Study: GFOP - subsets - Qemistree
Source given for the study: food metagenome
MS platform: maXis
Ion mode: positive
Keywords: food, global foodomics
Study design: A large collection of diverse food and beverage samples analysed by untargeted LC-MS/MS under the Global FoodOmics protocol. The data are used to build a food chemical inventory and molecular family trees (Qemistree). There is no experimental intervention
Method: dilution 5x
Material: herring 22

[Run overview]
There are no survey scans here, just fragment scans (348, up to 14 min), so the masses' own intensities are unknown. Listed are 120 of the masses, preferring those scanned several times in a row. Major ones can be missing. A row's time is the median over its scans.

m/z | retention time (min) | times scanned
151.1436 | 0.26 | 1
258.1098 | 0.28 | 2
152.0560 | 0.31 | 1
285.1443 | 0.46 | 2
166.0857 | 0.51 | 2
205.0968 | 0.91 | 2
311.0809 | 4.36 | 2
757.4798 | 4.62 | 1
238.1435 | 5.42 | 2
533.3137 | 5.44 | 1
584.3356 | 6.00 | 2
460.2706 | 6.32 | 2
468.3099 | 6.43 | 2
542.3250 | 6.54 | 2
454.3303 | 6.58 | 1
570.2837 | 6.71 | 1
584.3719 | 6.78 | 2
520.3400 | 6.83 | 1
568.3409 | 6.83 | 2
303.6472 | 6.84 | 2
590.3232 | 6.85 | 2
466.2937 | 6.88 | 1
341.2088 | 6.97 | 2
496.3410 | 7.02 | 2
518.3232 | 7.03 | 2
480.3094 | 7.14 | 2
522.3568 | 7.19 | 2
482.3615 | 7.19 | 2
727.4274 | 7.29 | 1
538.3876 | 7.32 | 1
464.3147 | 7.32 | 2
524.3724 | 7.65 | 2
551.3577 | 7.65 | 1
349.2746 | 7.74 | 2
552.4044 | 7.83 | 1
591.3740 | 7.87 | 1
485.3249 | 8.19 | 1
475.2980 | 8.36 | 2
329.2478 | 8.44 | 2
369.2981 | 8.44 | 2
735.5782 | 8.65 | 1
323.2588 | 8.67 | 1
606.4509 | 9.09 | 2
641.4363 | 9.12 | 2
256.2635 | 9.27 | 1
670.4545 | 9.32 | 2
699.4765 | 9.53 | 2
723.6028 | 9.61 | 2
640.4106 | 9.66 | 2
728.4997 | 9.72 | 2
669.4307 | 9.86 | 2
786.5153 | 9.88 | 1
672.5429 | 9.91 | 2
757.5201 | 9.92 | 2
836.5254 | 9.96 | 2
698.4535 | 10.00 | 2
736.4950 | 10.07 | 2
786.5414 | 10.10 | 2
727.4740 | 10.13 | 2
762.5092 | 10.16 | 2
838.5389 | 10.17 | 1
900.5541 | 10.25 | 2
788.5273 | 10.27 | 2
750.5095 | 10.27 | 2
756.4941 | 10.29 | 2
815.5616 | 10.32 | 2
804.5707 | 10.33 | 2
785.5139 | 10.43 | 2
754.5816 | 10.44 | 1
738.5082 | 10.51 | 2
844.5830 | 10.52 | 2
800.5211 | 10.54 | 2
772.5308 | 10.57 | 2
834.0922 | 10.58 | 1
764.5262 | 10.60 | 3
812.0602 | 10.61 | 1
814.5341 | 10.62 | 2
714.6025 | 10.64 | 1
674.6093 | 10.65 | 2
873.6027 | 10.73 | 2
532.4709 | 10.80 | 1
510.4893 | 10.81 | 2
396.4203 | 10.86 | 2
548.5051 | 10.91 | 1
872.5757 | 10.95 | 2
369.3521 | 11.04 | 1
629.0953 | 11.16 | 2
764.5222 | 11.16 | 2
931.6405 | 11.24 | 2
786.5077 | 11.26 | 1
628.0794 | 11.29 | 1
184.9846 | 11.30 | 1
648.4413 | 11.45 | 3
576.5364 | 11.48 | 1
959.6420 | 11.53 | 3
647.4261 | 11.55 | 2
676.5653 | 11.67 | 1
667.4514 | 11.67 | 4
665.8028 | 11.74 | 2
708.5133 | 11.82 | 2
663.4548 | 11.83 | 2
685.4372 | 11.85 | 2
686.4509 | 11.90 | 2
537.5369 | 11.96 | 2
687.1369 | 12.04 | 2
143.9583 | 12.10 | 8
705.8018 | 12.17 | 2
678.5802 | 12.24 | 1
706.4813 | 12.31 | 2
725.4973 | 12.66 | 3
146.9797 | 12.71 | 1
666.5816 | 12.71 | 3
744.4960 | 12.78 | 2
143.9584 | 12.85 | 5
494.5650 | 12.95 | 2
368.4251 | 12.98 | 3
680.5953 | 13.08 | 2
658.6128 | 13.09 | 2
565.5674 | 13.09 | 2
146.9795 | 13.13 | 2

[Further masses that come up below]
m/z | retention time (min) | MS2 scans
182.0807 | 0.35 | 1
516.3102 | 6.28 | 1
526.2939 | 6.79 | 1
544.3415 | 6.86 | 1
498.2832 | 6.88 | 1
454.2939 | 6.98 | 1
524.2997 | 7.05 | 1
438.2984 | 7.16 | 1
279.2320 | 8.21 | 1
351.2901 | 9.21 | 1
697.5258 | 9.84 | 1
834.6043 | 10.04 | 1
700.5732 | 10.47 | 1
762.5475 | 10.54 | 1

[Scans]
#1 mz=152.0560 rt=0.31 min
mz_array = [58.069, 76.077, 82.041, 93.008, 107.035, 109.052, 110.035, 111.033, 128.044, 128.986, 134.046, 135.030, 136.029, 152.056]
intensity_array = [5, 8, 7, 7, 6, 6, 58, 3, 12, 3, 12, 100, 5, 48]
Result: Level 2: guanine | C5H5N5O | [M+H]+ | Nc1nc(=O)c2[nH]cnc2[nH]1.
Annotated peaks:
m/z 110.035 C4H4N3O+ loss of CH2N2
m/z 134.046 C5H4N5+ loss of H2O
m/z 135.030 C5H3N4O+ loss of NH3
m/z 152.056 C5H6N5O+ (precursor)

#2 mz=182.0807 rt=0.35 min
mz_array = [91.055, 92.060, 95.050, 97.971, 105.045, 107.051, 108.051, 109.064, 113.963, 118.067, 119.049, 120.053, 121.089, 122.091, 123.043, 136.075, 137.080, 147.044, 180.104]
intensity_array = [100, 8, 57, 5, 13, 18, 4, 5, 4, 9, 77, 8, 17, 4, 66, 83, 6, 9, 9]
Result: C9H11NO3, seen as [M+H]+. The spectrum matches Tyrosine, NC(Cc1ccc(O)cc1)C(=O)O (MSI level 2).
Annotated peaks:
m/z 91.055 C7H7+ benzyl/tropylium
m/z 95.050 C6H7O+ from *c1ccc(O)cc1
m/z 109.064 C7H9O+ from *Cc1ccc(O)cc1
m/z 119.049 C8H7O+ loss of CH5NO2
m/z 123.043 C7H7O2+ loss of C2H5NO
m/z 136.075 C8H10NO+ tyrosine immonium
m/z 147.044 C9H7O2+ loss of H2O + NH3

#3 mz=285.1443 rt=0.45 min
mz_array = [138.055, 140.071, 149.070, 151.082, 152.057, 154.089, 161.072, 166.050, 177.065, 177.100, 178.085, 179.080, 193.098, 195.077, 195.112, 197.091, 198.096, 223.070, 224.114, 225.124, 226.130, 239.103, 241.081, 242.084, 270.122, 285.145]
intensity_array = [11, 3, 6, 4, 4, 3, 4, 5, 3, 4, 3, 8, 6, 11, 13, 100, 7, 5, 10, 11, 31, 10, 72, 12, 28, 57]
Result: Tentative: Palythene (C13H20N2O5, [M+H]+), CC=CNC1=C(OC)C(=NCC(=O)O)CC(O)(CO)C1, or a close isomer. The isomer CCC=NC1=C(OC)C(=NCC(=O)O)CC(O)(CO)C1 fits about as well. Belongs to Carboxylic acids and derivatives.
Annotated peaks:
m/z 138.055 C7H8NO2+
m/z 178.085 C10H12NO2+
m/z 179.080 C9H11N2O2+
m/z 195.112 C10H15N2O2+ loss of C3H6O3
m/z 197.091 C9H13N2O3+ loss of C4H8O2
m/z 226.130 C11H18N2O3+•
m/z 239.103 C11H15N2O4+ loss of C2H6O
m/z 241.081 C10H13N2O5+ loss of C3H8
m/z 270.122 C12H18N2O5+•
m/z 285.145 C13H21N2O5+ (precursor)

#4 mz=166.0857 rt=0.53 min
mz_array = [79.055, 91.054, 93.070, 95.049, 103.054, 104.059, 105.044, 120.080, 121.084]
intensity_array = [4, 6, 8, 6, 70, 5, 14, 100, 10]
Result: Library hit: Phenylalanine; C9H11NO2; [M+H]+; NC(Cc1ccccc1)C(=O)O. Belongs to Organic acids and derivatives > Carboxylic acids and derivatives.
Annotated peaks:
m/z 79.055 C6H7+ from *c1ccccc1
m/z 91.054 C7H7+ benzyl/tropylium
m/z 93.070 C7H9+ from *Cc1ccccc1
m/z 95.049 C6H7O+ loss of C3H5NO
m/z 103.054 C8H7+ loss of CH5NO2
m/z 120.080 C8H10N+ phenylalanine immonium

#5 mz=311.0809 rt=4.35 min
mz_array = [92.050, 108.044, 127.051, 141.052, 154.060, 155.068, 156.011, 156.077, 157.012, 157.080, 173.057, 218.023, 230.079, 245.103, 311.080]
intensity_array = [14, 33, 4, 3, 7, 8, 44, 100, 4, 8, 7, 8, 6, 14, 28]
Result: [M+H]+ of C12H14N4O4S, probably Sulfadimethoxine, COc1cc(NS(=O)(=O)c2ccc(N)cc2)nc(OC)n1. (p = 0.79). Likely class: Benzene and substituted derivatives.
Ranked candidates for C12H14N4O4S [M+H]+:
Sulfadimethoxine, COc1cc(NS(=O)(=O)c2ccc(N)cc2)nc(OC)n1, p=0.79
sulphamoprine, COc1cc(OC)nc(NS(=O)(=O)c2ccc(N)cc2)n1, p=0.09
Sulfadoxine, COc1ncnc(NS(=O)(=O)c2ccc(N)cc2)c1OC, p=0.05
something else, p=0.07
Annotated peaks:
m/z 92.050 C6H6N+ from *c1ccc(N)cc1
m/z 108.044 C6H6NO+
m/z 154.060 C6H8N3O2+ from *Nc1cc(OC)nc(OC)n1
m/z 156.011 C6H6NO2S+ from *S(=O)(=O)c1ccc(N)cc1
m/z 156.077 C6H10N3O2+ from *Nc1cc(OC)nc(OC)n1
m/z 218.023 C6H8N3O4S+ from *S(=O)(=O)Nc1cc(OC)nc(OC)n1
m/z 245.103 C12H13N4O2+ loss of H2O2S
m/z 311.080 C12H15N4O4S+ (precursor)

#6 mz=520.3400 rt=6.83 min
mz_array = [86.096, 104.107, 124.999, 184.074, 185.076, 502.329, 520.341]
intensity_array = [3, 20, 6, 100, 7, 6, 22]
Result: Fragments are those of a lysophosphatidylcholine. Mass fits LPC 18:2, C26H50NO7P, as [M+H]+. The chain is known only by its carbons and double bonds.
Annotated peaks:
m/z 104.107 C5H14NO+
m/z 124.999 C2H6O4P+
m/z 502.329 C26H49NO6P+ loss of H2O
m/z 520.341 C26H51NO7P+ (precursor)

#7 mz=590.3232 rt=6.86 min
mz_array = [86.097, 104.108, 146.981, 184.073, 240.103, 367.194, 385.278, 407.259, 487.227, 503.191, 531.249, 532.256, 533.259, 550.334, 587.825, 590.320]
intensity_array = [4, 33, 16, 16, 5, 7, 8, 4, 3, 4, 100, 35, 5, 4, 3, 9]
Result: Tentatively the lipid LPC 22:6 (C30H50NO7P, [M+Na]+). (p = 0.62).
Annotated peaks:
m/z 86.097 C5H12N+
m/z 104.108 C5H14NO+
m/z 146.981 C2H5NaO4P+
m/z 407.259 C27H35O3+
m/z 531.249 C27H41NaO7P+ loss of C3H9N
m/z 532.256 C27H42NaO7P+•
m/z 590.320 C30H50NNaO7P+ (precursor)

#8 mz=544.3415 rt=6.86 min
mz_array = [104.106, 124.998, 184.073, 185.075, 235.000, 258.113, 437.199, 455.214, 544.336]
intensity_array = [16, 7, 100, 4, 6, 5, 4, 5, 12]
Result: [M+H]+ of LPC 20:4, C28H50NO7P (rule-based lipid annotation).
Annotated peaks:
m/z 104.106 C5H14NO+
m/z 235.000 C7H8O7P+
m/z 258.113 C15H16NO3+
m/z 544.336 C28H51NO7P+ (precursor)

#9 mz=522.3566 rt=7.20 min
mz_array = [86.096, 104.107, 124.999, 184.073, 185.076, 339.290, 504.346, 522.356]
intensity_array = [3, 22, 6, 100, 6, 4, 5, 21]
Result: Lipid: LPC 18:1 (C26H52NO7P, [M+H]+).
Annotated peaks:
m/z 104.107 C5H14NO+
m/z 124.999 C2H6O4P+
m/z 339.290 C21H39O3+
m/z 504.346 C26H51NO6P+ loss of H2O
m/z 522.356 C26H53NO7P+ (precursor)

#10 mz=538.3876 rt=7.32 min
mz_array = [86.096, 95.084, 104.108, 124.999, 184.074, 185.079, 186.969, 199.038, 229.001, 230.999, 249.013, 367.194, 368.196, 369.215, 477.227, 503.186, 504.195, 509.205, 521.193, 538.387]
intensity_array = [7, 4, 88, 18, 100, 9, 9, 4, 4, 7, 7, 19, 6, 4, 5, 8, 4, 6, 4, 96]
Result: Lipid: LPC 19:0 (C27H56NO7P, [M+H]+).
Annotated peaks:
m/z 86.096 C5H12N+
m/z 104.108 C5H14NO+
m/z 124.999 C2H6O4P+
m/z 538.387 C27H57NO7P+ (precursor)

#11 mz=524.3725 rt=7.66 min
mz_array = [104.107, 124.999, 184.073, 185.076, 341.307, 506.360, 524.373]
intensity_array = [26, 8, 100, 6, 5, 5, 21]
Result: Fragments are those of a lysophosphatidylcholine. Mass fits LPC 18:0, C26H54NO7P, as [M+H]+.
Annotated peaks:
m/z 104.107 C5H14NO+
m/z 124.999 C2H6O4P+
m/z 506.360 C26H53NO6P+ loss of H2O
m/z 524.373 C26H55NO7P+ (precursor)

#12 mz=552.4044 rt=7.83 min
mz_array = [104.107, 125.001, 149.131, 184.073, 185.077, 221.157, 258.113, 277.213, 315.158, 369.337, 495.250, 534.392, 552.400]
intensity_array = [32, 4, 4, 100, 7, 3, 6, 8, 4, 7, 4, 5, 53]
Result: lysophosphatidylcholine; LPC 20:0; C28H58NO7P; [M+H]+.
Annotated peaks:
m/z 104.107 C5H14NO+
m/z 149.131 C11H17+
m/z 315.158 C12H28O7P+
m/z 369.337 C23H45O3+
m/z 534.392 C28H57NO6P+ loss of H2O
m/z 552.400 C28H59NO7P+ (precursor)

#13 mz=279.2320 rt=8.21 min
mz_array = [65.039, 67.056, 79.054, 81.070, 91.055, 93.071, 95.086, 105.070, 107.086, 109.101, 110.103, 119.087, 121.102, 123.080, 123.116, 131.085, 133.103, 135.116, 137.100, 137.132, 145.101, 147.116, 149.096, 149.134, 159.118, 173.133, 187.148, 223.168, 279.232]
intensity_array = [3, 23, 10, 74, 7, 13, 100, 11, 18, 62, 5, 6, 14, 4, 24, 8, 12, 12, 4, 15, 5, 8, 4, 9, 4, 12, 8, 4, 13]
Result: Likely the lipid FA 18:3 (C18H30O2, [M+H]+). (p = 0.82).
Annotated peaks:
m/z 79.054 C6H7+
m/z 81.070 C6H9+
m/z 91.055 C7H7+
m/z 95.086 C7H11+
m/z 105.070 C8H9+
m/z 107.086 C8H11+
m/z 109.101 C8H13+
m/z 121.102 C9H13+
m/z 123.080 C8H11O+
m/z 123.116 C9H15+
m/z 131.085 C10H11+
m/z 135.116 C10H15+
m/z 137.132 C10H17+
m/z 145.101 C11H13+
m/z 147.116 C11H15+
m/z 279.232 C18H31O2+ (precursor)

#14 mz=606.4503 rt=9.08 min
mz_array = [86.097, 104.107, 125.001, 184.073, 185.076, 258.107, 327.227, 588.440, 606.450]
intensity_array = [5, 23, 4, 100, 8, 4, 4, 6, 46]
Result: lysophosphatidylcholine; LPC 24:1; C32H64NO7P; [M+H]+. Double-bond position and branching are not determined.
Annotated peaks:
m/z 86.097 C5H12N+
m/z 104.107 C5H14NO+
m/z 588.440 C32H63NO6P+ loss of H2O
m/z 606.450 C32H65NO7P+ (precursor)

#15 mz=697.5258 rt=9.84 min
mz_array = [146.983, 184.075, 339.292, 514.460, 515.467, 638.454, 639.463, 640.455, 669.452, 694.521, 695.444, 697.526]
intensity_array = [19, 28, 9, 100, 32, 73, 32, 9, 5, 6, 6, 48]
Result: [M+Na]+ of SM 32:1;O2, C37H75N2O6P. (p = 0.94).
Annotated peaks:
m/z 146.983 C4H4O4P+
m/z 638.454 C34H66NNaO6P+ loss of C3H9N
m/z 697.526 C37H75N2NaO6P+ (precursor)

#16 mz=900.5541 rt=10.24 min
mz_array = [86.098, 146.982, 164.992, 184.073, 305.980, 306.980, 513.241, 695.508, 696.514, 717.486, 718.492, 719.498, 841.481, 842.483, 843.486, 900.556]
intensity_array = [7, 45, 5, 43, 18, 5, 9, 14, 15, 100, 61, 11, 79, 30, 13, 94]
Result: Likely the lipid PC 44:12 (C52H80NO8P, [M+Na]+). (p = 0.85).
Annotated peaks:
m/z 146.982 C2H5NaO4P+
m/z 164.992 C2H7NaO5P+
m/z 513.241 C29H38O6P+
m/z 841.481 C49H71NaO8P+ loss of C3H9N
m/z 900.556 C52H80NNaO8P+ (precursor)

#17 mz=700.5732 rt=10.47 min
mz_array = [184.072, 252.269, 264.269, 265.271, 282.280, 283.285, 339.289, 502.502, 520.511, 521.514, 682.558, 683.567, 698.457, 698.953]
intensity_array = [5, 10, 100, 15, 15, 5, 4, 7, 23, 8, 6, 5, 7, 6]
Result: hexosylceramide; HexCer 18:1;O2/16:0; C40H77NO8; [M+H]+. Double-bond positions are not determined.
Annotated peaks:
m/z 252.269 C17H34N+
m/z 264.269 C18H34N+
m/z 282.280 C18H36NO+
m/z 520.511 C34H66NO2+
m/z 682.558 C40H76NO7+ loss of H2O

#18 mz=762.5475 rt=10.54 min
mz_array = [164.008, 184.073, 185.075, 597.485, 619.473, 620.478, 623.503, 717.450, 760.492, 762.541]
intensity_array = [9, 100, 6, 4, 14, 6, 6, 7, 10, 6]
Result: ether phosphatidylcholine; PC O-36:7; C44H76NO7P; [M+H]+. Only the total of carbons and double bonds is known.

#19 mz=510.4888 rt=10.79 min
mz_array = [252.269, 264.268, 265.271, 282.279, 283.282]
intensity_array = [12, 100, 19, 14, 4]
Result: Lipid: Cer 18:1;O2/14:0 (C32H63NO3, [M+H]+). Double-bond positions are not determined.
Annotated peaks:
m/z 252.269 C17H34N+
m/z 264.268 C18H34N+
m/z 282.279 C18H36NO+

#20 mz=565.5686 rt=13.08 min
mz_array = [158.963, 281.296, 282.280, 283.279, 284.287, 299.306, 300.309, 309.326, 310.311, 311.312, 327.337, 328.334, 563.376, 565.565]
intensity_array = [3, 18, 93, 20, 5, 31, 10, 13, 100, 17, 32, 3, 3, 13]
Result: [M+H]+ of C36H72N2O2; a weak lead is N-[2-(hexadecanoylamino)ethyl]octadecanamide, CCCCCCCCCCCCCCCCCC(=O)NCCNC(=O)CCCCCCCCCCCCCCC or something close to it. (p = 0.63). Likely class: Fatty Acyls.
Annotated peaks:
m/z 281.296 C18H37N2+
m/z 282.280 C18H36NO+
m/z 299.306 C18H39N2O+
m/z 309.326 C20H41N2+
m/z 310.311 C20H40NO+
m/z 327.337 C20H43N2O+
m/z 565.565 C36H73N2O2+ (precursor)

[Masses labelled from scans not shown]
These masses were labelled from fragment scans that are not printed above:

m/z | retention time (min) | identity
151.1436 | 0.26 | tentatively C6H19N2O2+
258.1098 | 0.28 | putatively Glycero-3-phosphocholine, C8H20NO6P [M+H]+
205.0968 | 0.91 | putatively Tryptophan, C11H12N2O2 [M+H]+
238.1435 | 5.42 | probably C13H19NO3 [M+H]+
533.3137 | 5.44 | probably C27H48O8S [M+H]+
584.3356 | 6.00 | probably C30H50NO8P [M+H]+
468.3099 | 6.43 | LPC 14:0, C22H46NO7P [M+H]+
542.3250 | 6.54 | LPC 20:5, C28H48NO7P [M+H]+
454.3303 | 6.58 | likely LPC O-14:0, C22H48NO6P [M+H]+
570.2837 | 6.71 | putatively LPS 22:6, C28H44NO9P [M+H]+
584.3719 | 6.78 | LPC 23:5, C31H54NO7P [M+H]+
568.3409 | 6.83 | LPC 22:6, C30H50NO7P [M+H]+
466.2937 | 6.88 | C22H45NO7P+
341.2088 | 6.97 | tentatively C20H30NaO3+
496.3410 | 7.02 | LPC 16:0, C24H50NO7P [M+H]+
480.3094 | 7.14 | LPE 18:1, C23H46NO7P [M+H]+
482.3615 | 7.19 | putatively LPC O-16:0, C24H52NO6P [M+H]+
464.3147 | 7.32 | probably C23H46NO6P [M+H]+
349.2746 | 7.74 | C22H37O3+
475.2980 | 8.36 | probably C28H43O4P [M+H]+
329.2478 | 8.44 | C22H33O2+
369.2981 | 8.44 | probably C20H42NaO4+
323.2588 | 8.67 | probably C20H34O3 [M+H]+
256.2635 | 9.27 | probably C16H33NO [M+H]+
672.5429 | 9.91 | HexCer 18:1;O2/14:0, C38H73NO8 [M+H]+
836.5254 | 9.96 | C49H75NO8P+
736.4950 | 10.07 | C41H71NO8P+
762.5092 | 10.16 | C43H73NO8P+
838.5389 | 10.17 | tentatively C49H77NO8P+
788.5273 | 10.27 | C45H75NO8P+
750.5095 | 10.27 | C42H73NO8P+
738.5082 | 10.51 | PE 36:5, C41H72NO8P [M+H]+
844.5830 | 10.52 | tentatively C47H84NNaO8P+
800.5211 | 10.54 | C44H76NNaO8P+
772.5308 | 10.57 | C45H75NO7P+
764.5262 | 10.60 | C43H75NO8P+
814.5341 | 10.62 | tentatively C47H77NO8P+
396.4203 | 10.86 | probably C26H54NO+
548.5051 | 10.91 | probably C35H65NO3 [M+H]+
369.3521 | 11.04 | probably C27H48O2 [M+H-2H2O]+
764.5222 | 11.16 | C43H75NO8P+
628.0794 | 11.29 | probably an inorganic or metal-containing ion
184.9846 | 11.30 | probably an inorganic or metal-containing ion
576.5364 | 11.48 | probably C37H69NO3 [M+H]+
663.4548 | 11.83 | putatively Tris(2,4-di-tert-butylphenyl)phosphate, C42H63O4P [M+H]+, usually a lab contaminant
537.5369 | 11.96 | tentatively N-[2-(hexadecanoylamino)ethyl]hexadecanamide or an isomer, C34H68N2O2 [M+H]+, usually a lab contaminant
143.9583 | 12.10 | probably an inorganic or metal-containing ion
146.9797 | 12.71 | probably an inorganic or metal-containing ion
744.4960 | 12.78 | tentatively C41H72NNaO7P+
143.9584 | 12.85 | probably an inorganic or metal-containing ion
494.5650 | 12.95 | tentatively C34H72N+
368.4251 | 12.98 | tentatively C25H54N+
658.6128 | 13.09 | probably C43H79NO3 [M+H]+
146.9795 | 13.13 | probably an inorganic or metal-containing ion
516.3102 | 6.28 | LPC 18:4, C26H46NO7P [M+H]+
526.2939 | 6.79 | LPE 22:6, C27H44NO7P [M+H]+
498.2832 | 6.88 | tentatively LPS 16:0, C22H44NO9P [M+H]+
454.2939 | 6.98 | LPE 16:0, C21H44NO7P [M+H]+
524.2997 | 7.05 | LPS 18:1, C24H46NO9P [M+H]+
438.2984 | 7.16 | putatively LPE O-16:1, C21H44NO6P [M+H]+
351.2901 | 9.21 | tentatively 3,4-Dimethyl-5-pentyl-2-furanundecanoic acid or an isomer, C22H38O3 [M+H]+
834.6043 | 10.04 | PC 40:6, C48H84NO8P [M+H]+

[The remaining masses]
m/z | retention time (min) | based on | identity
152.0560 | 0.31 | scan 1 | putatively guanine, C5H5N5O [M+H]+
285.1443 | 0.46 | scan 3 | tentatively Palythene or an isomer, C13H20N2O5 [M+H]+
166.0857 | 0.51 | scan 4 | putatively Phenylalanine, C9H11NO2 [M+H]+
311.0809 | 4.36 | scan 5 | likely Sulfadimethoxine, C12H14N4O4S [M+H]+, often an added standard
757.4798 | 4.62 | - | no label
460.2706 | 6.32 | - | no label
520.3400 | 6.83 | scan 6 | LPC 18:2, C26H50NO7P [M+H]+
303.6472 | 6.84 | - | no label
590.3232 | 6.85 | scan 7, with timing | probably [M+Na]+ of the molecule that gives 568.3409 (LPC 22:6)
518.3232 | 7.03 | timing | probably [M+Na]+ of the molecule that gives 496.3410 (LPC 16:0)
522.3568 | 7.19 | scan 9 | LPC 18:1, C26H52NO7P [M+H]+
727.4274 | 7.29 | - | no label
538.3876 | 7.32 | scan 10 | LPC 19:0, C27H56NO7P [M+H]+
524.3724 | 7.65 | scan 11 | LPC 18:0, C26H54NO7P [M+H]+
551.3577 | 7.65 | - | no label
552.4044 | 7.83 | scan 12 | LPC 20:0, C28H58NO7P [M+H]+
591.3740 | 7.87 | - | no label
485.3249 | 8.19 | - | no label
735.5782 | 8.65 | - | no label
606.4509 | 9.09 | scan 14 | LPC 24:1, C32H64NO7P [M+H]+
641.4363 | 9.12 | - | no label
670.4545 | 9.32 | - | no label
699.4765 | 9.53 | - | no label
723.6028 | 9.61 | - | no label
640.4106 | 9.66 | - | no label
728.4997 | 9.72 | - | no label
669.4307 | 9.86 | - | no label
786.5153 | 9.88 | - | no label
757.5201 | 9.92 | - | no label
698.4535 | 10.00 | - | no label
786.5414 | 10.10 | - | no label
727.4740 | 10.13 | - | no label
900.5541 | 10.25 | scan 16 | likely PC 44:12, C52H80NO8P [M+Na]+
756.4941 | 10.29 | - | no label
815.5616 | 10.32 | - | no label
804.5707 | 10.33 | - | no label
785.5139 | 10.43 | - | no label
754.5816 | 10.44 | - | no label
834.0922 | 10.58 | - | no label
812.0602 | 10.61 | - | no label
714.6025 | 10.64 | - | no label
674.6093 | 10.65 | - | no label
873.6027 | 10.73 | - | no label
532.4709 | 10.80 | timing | probably [M+Na]+ of the molecule that gives 510.4893 (Cer 18:1;O2/14:0)
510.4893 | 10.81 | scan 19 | Cer 18:1;O2/14:0, C32H63NO3 [M+H]+
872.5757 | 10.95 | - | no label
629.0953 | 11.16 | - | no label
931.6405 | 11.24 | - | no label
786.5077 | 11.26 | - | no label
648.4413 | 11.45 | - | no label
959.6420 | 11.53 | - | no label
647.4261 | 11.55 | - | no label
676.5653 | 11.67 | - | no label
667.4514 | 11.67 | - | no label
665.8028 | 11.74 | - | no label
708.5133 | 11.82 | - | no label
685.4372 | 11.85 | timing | probably [M+Na]+ of the molecule that gives 663.4548 (putatively Tris(2,4-di-tert-butylphenyl)phosphate), usually a lab contaminant
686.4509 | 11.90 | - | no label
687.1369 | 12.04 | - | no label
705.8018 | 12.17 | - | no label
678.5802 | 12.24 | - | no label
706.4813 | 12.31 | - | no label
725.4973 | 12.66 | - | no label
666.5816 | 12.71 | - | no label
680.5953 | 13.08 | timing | probably [M+Na]+ of the molecule that gives 658.6128 (C43H79NO3)
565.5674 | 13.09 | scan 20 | tentatively N-[2-(hexadecanoylamino)ethyl]octadecanamide or an isomer, C36H72N2O2 [M+H]+, usually a lab contaminant
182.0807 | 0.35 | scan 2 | putatively Tyrosine, C9H11NO3 [M+H]+
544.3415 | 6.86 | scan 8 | LPC 20:4, C28H50NO7P [M+H]+
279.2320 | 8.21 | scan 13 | likely FA 18:3, C18H30O2 [M+H]+
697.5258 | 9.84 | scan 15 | SM 32:1;O2, C37H75N2O6P [M+Na]+
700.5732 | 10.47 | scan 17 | HexCer 18:1;O2/16:0, C40H77NO8 [M+H]+
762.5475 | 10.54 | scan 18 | PC O-36:7, C44H76NO7P [M+H]+

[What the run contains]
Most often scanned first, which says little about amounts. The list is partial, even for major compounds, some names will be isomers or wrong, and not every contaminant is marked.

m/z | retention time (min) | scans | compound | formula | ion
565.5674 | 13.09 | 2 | tentatively N-[2-(hexadecanoylamino)ethyl]octadecanamide or an isomer, usually a lab contaminant | C36H72N2O2 | [M+H]+
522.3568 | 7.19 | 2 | LPC 18:1 | C26H52NO7P | [M+H]+
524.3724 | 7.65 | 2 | LPC 18:0 | C26H54NO7P | [M+H]+
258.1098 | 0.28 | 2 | putatively Glycero-3-phosphocholine | C8H20NO6P | [M+H]+
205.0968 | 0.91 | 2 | putatively Tryptophan | C11H12N2O2 | [M+H]+
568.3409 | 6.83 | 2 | LPC 22:6 | C30H50NO7P | [M+H]+
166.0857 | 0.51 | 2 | putatively Phenylalanine | C9H11NO2 | [M+H]+
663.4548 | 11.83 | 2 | putatively Tris(2,4-di-tert-butylphenyl)phosphate, usually a lab contaminant | C42H63O4P | [M+H]+
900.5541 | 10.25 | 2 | likely PC 44:12 | C52H80NO8P | [M+Na]+
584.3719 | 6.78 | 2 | LPC 23:5 | C31H54NO7P | [M+H]+
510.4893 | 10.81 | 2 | Cer 18:1;O2/14:0 | C32H63NO3 | [M+H]+
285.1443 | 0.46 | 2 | tentatively Palythene or an isomer | C13H20N2O5 | [M+H]+
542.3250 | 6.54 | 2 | LPC 20:5 | C28H48NO7P | [M+H]+
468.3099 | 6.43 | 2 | LPC 14:0 | C22H46NO7P | [M+H]+
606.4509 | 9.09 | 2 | LPC 24:1 | C32H64NO7P | [M+H]+
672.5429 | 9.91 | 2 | HexCer 18:1;O2/14:0 | C38H73NO8 | [M+H]+
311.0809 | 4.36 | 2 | likely Sulfadimethoxine, often an added standard | C12H14N4O4S | [M+H]+
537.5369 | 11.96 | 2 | tentatively N-[2-(hexadecanoylamino)ethyl]hexadecanamide or an isomer, usually a lab contaminant | C34H68N2O2 | [M+H]+
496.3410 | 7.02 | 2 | LPC 16:0 | C24H50NO7P | [M+H]+
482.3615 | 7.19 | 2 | putatively LPC O-16:0 | C24H52NO6P | [M+H]+
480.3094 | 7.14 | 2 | LPE 18:1 | C23H46NO7P | [M+H]+
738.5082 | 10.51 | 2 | PE 36:5 | C41H72NO8P | [M+H]+
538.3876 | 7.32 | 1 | LPC 19:0 | C27H56NO7P | [M+H]+
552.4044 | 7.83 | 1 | LPC 20:0 | C28H58NO7P | [M+H]+
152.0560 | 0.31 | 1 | putatively guanine | C5H5N5O | [M+H]+
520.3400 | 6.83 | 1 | LPC 18:2 | C26H50NO7P | [M+H]+
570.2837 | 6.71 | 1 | putatively LPS 22:6 | C28H44NO9P | [M+H]+
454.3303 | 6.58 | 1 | likely LPC O-14:0 | C22H48NO6P | [M+H]+
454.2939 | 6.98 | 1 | LPE 16:0 | C21H44NO7P | [M+H]+
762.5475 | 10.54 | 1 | PC O-36:7 | C44H76NO7P | [M+H]+
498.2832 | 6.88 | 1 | tentatively LPS 16:0 | C22H44NO9P | [M+H]+
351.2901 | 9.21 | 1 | tentatively 3,4-Dimethyl-5-pentyl-2-furanundecanoic acid or an isomer | C22H38O3 | [M+H]+
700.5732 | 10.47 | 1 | HexCer 18:1;O2/16:0 | C40H77NO8 | [M+H]+
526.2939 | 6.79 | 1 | LPE 22:6 | C27H44NO7P | [M+H]+
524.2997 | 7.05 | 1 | LPS 18:1 | C24H46NO9P | [M+H]+
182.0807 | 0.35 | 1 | putatively Tyrosine | C9H11NO3 | [M+H]+
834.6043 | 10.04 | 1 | PC 40:6 | C48H84NO8P | [M+H]+
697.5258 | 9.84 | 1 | SM 32:1;O2 | C37H75N2O6P | [M+Na]+
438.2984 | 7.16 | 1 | putatively LPE O-16:1 | C21H44NO6P | [M+H]+
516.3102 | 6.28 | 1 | LPC 18:4 | C26H46NO7P | [M+H]+
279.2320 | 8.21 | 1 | likely FA 18:3 | C18H30O2 | [M+H]+
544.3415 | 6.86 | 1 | LPC 20:4 | C28H50NO7P | [M+H]+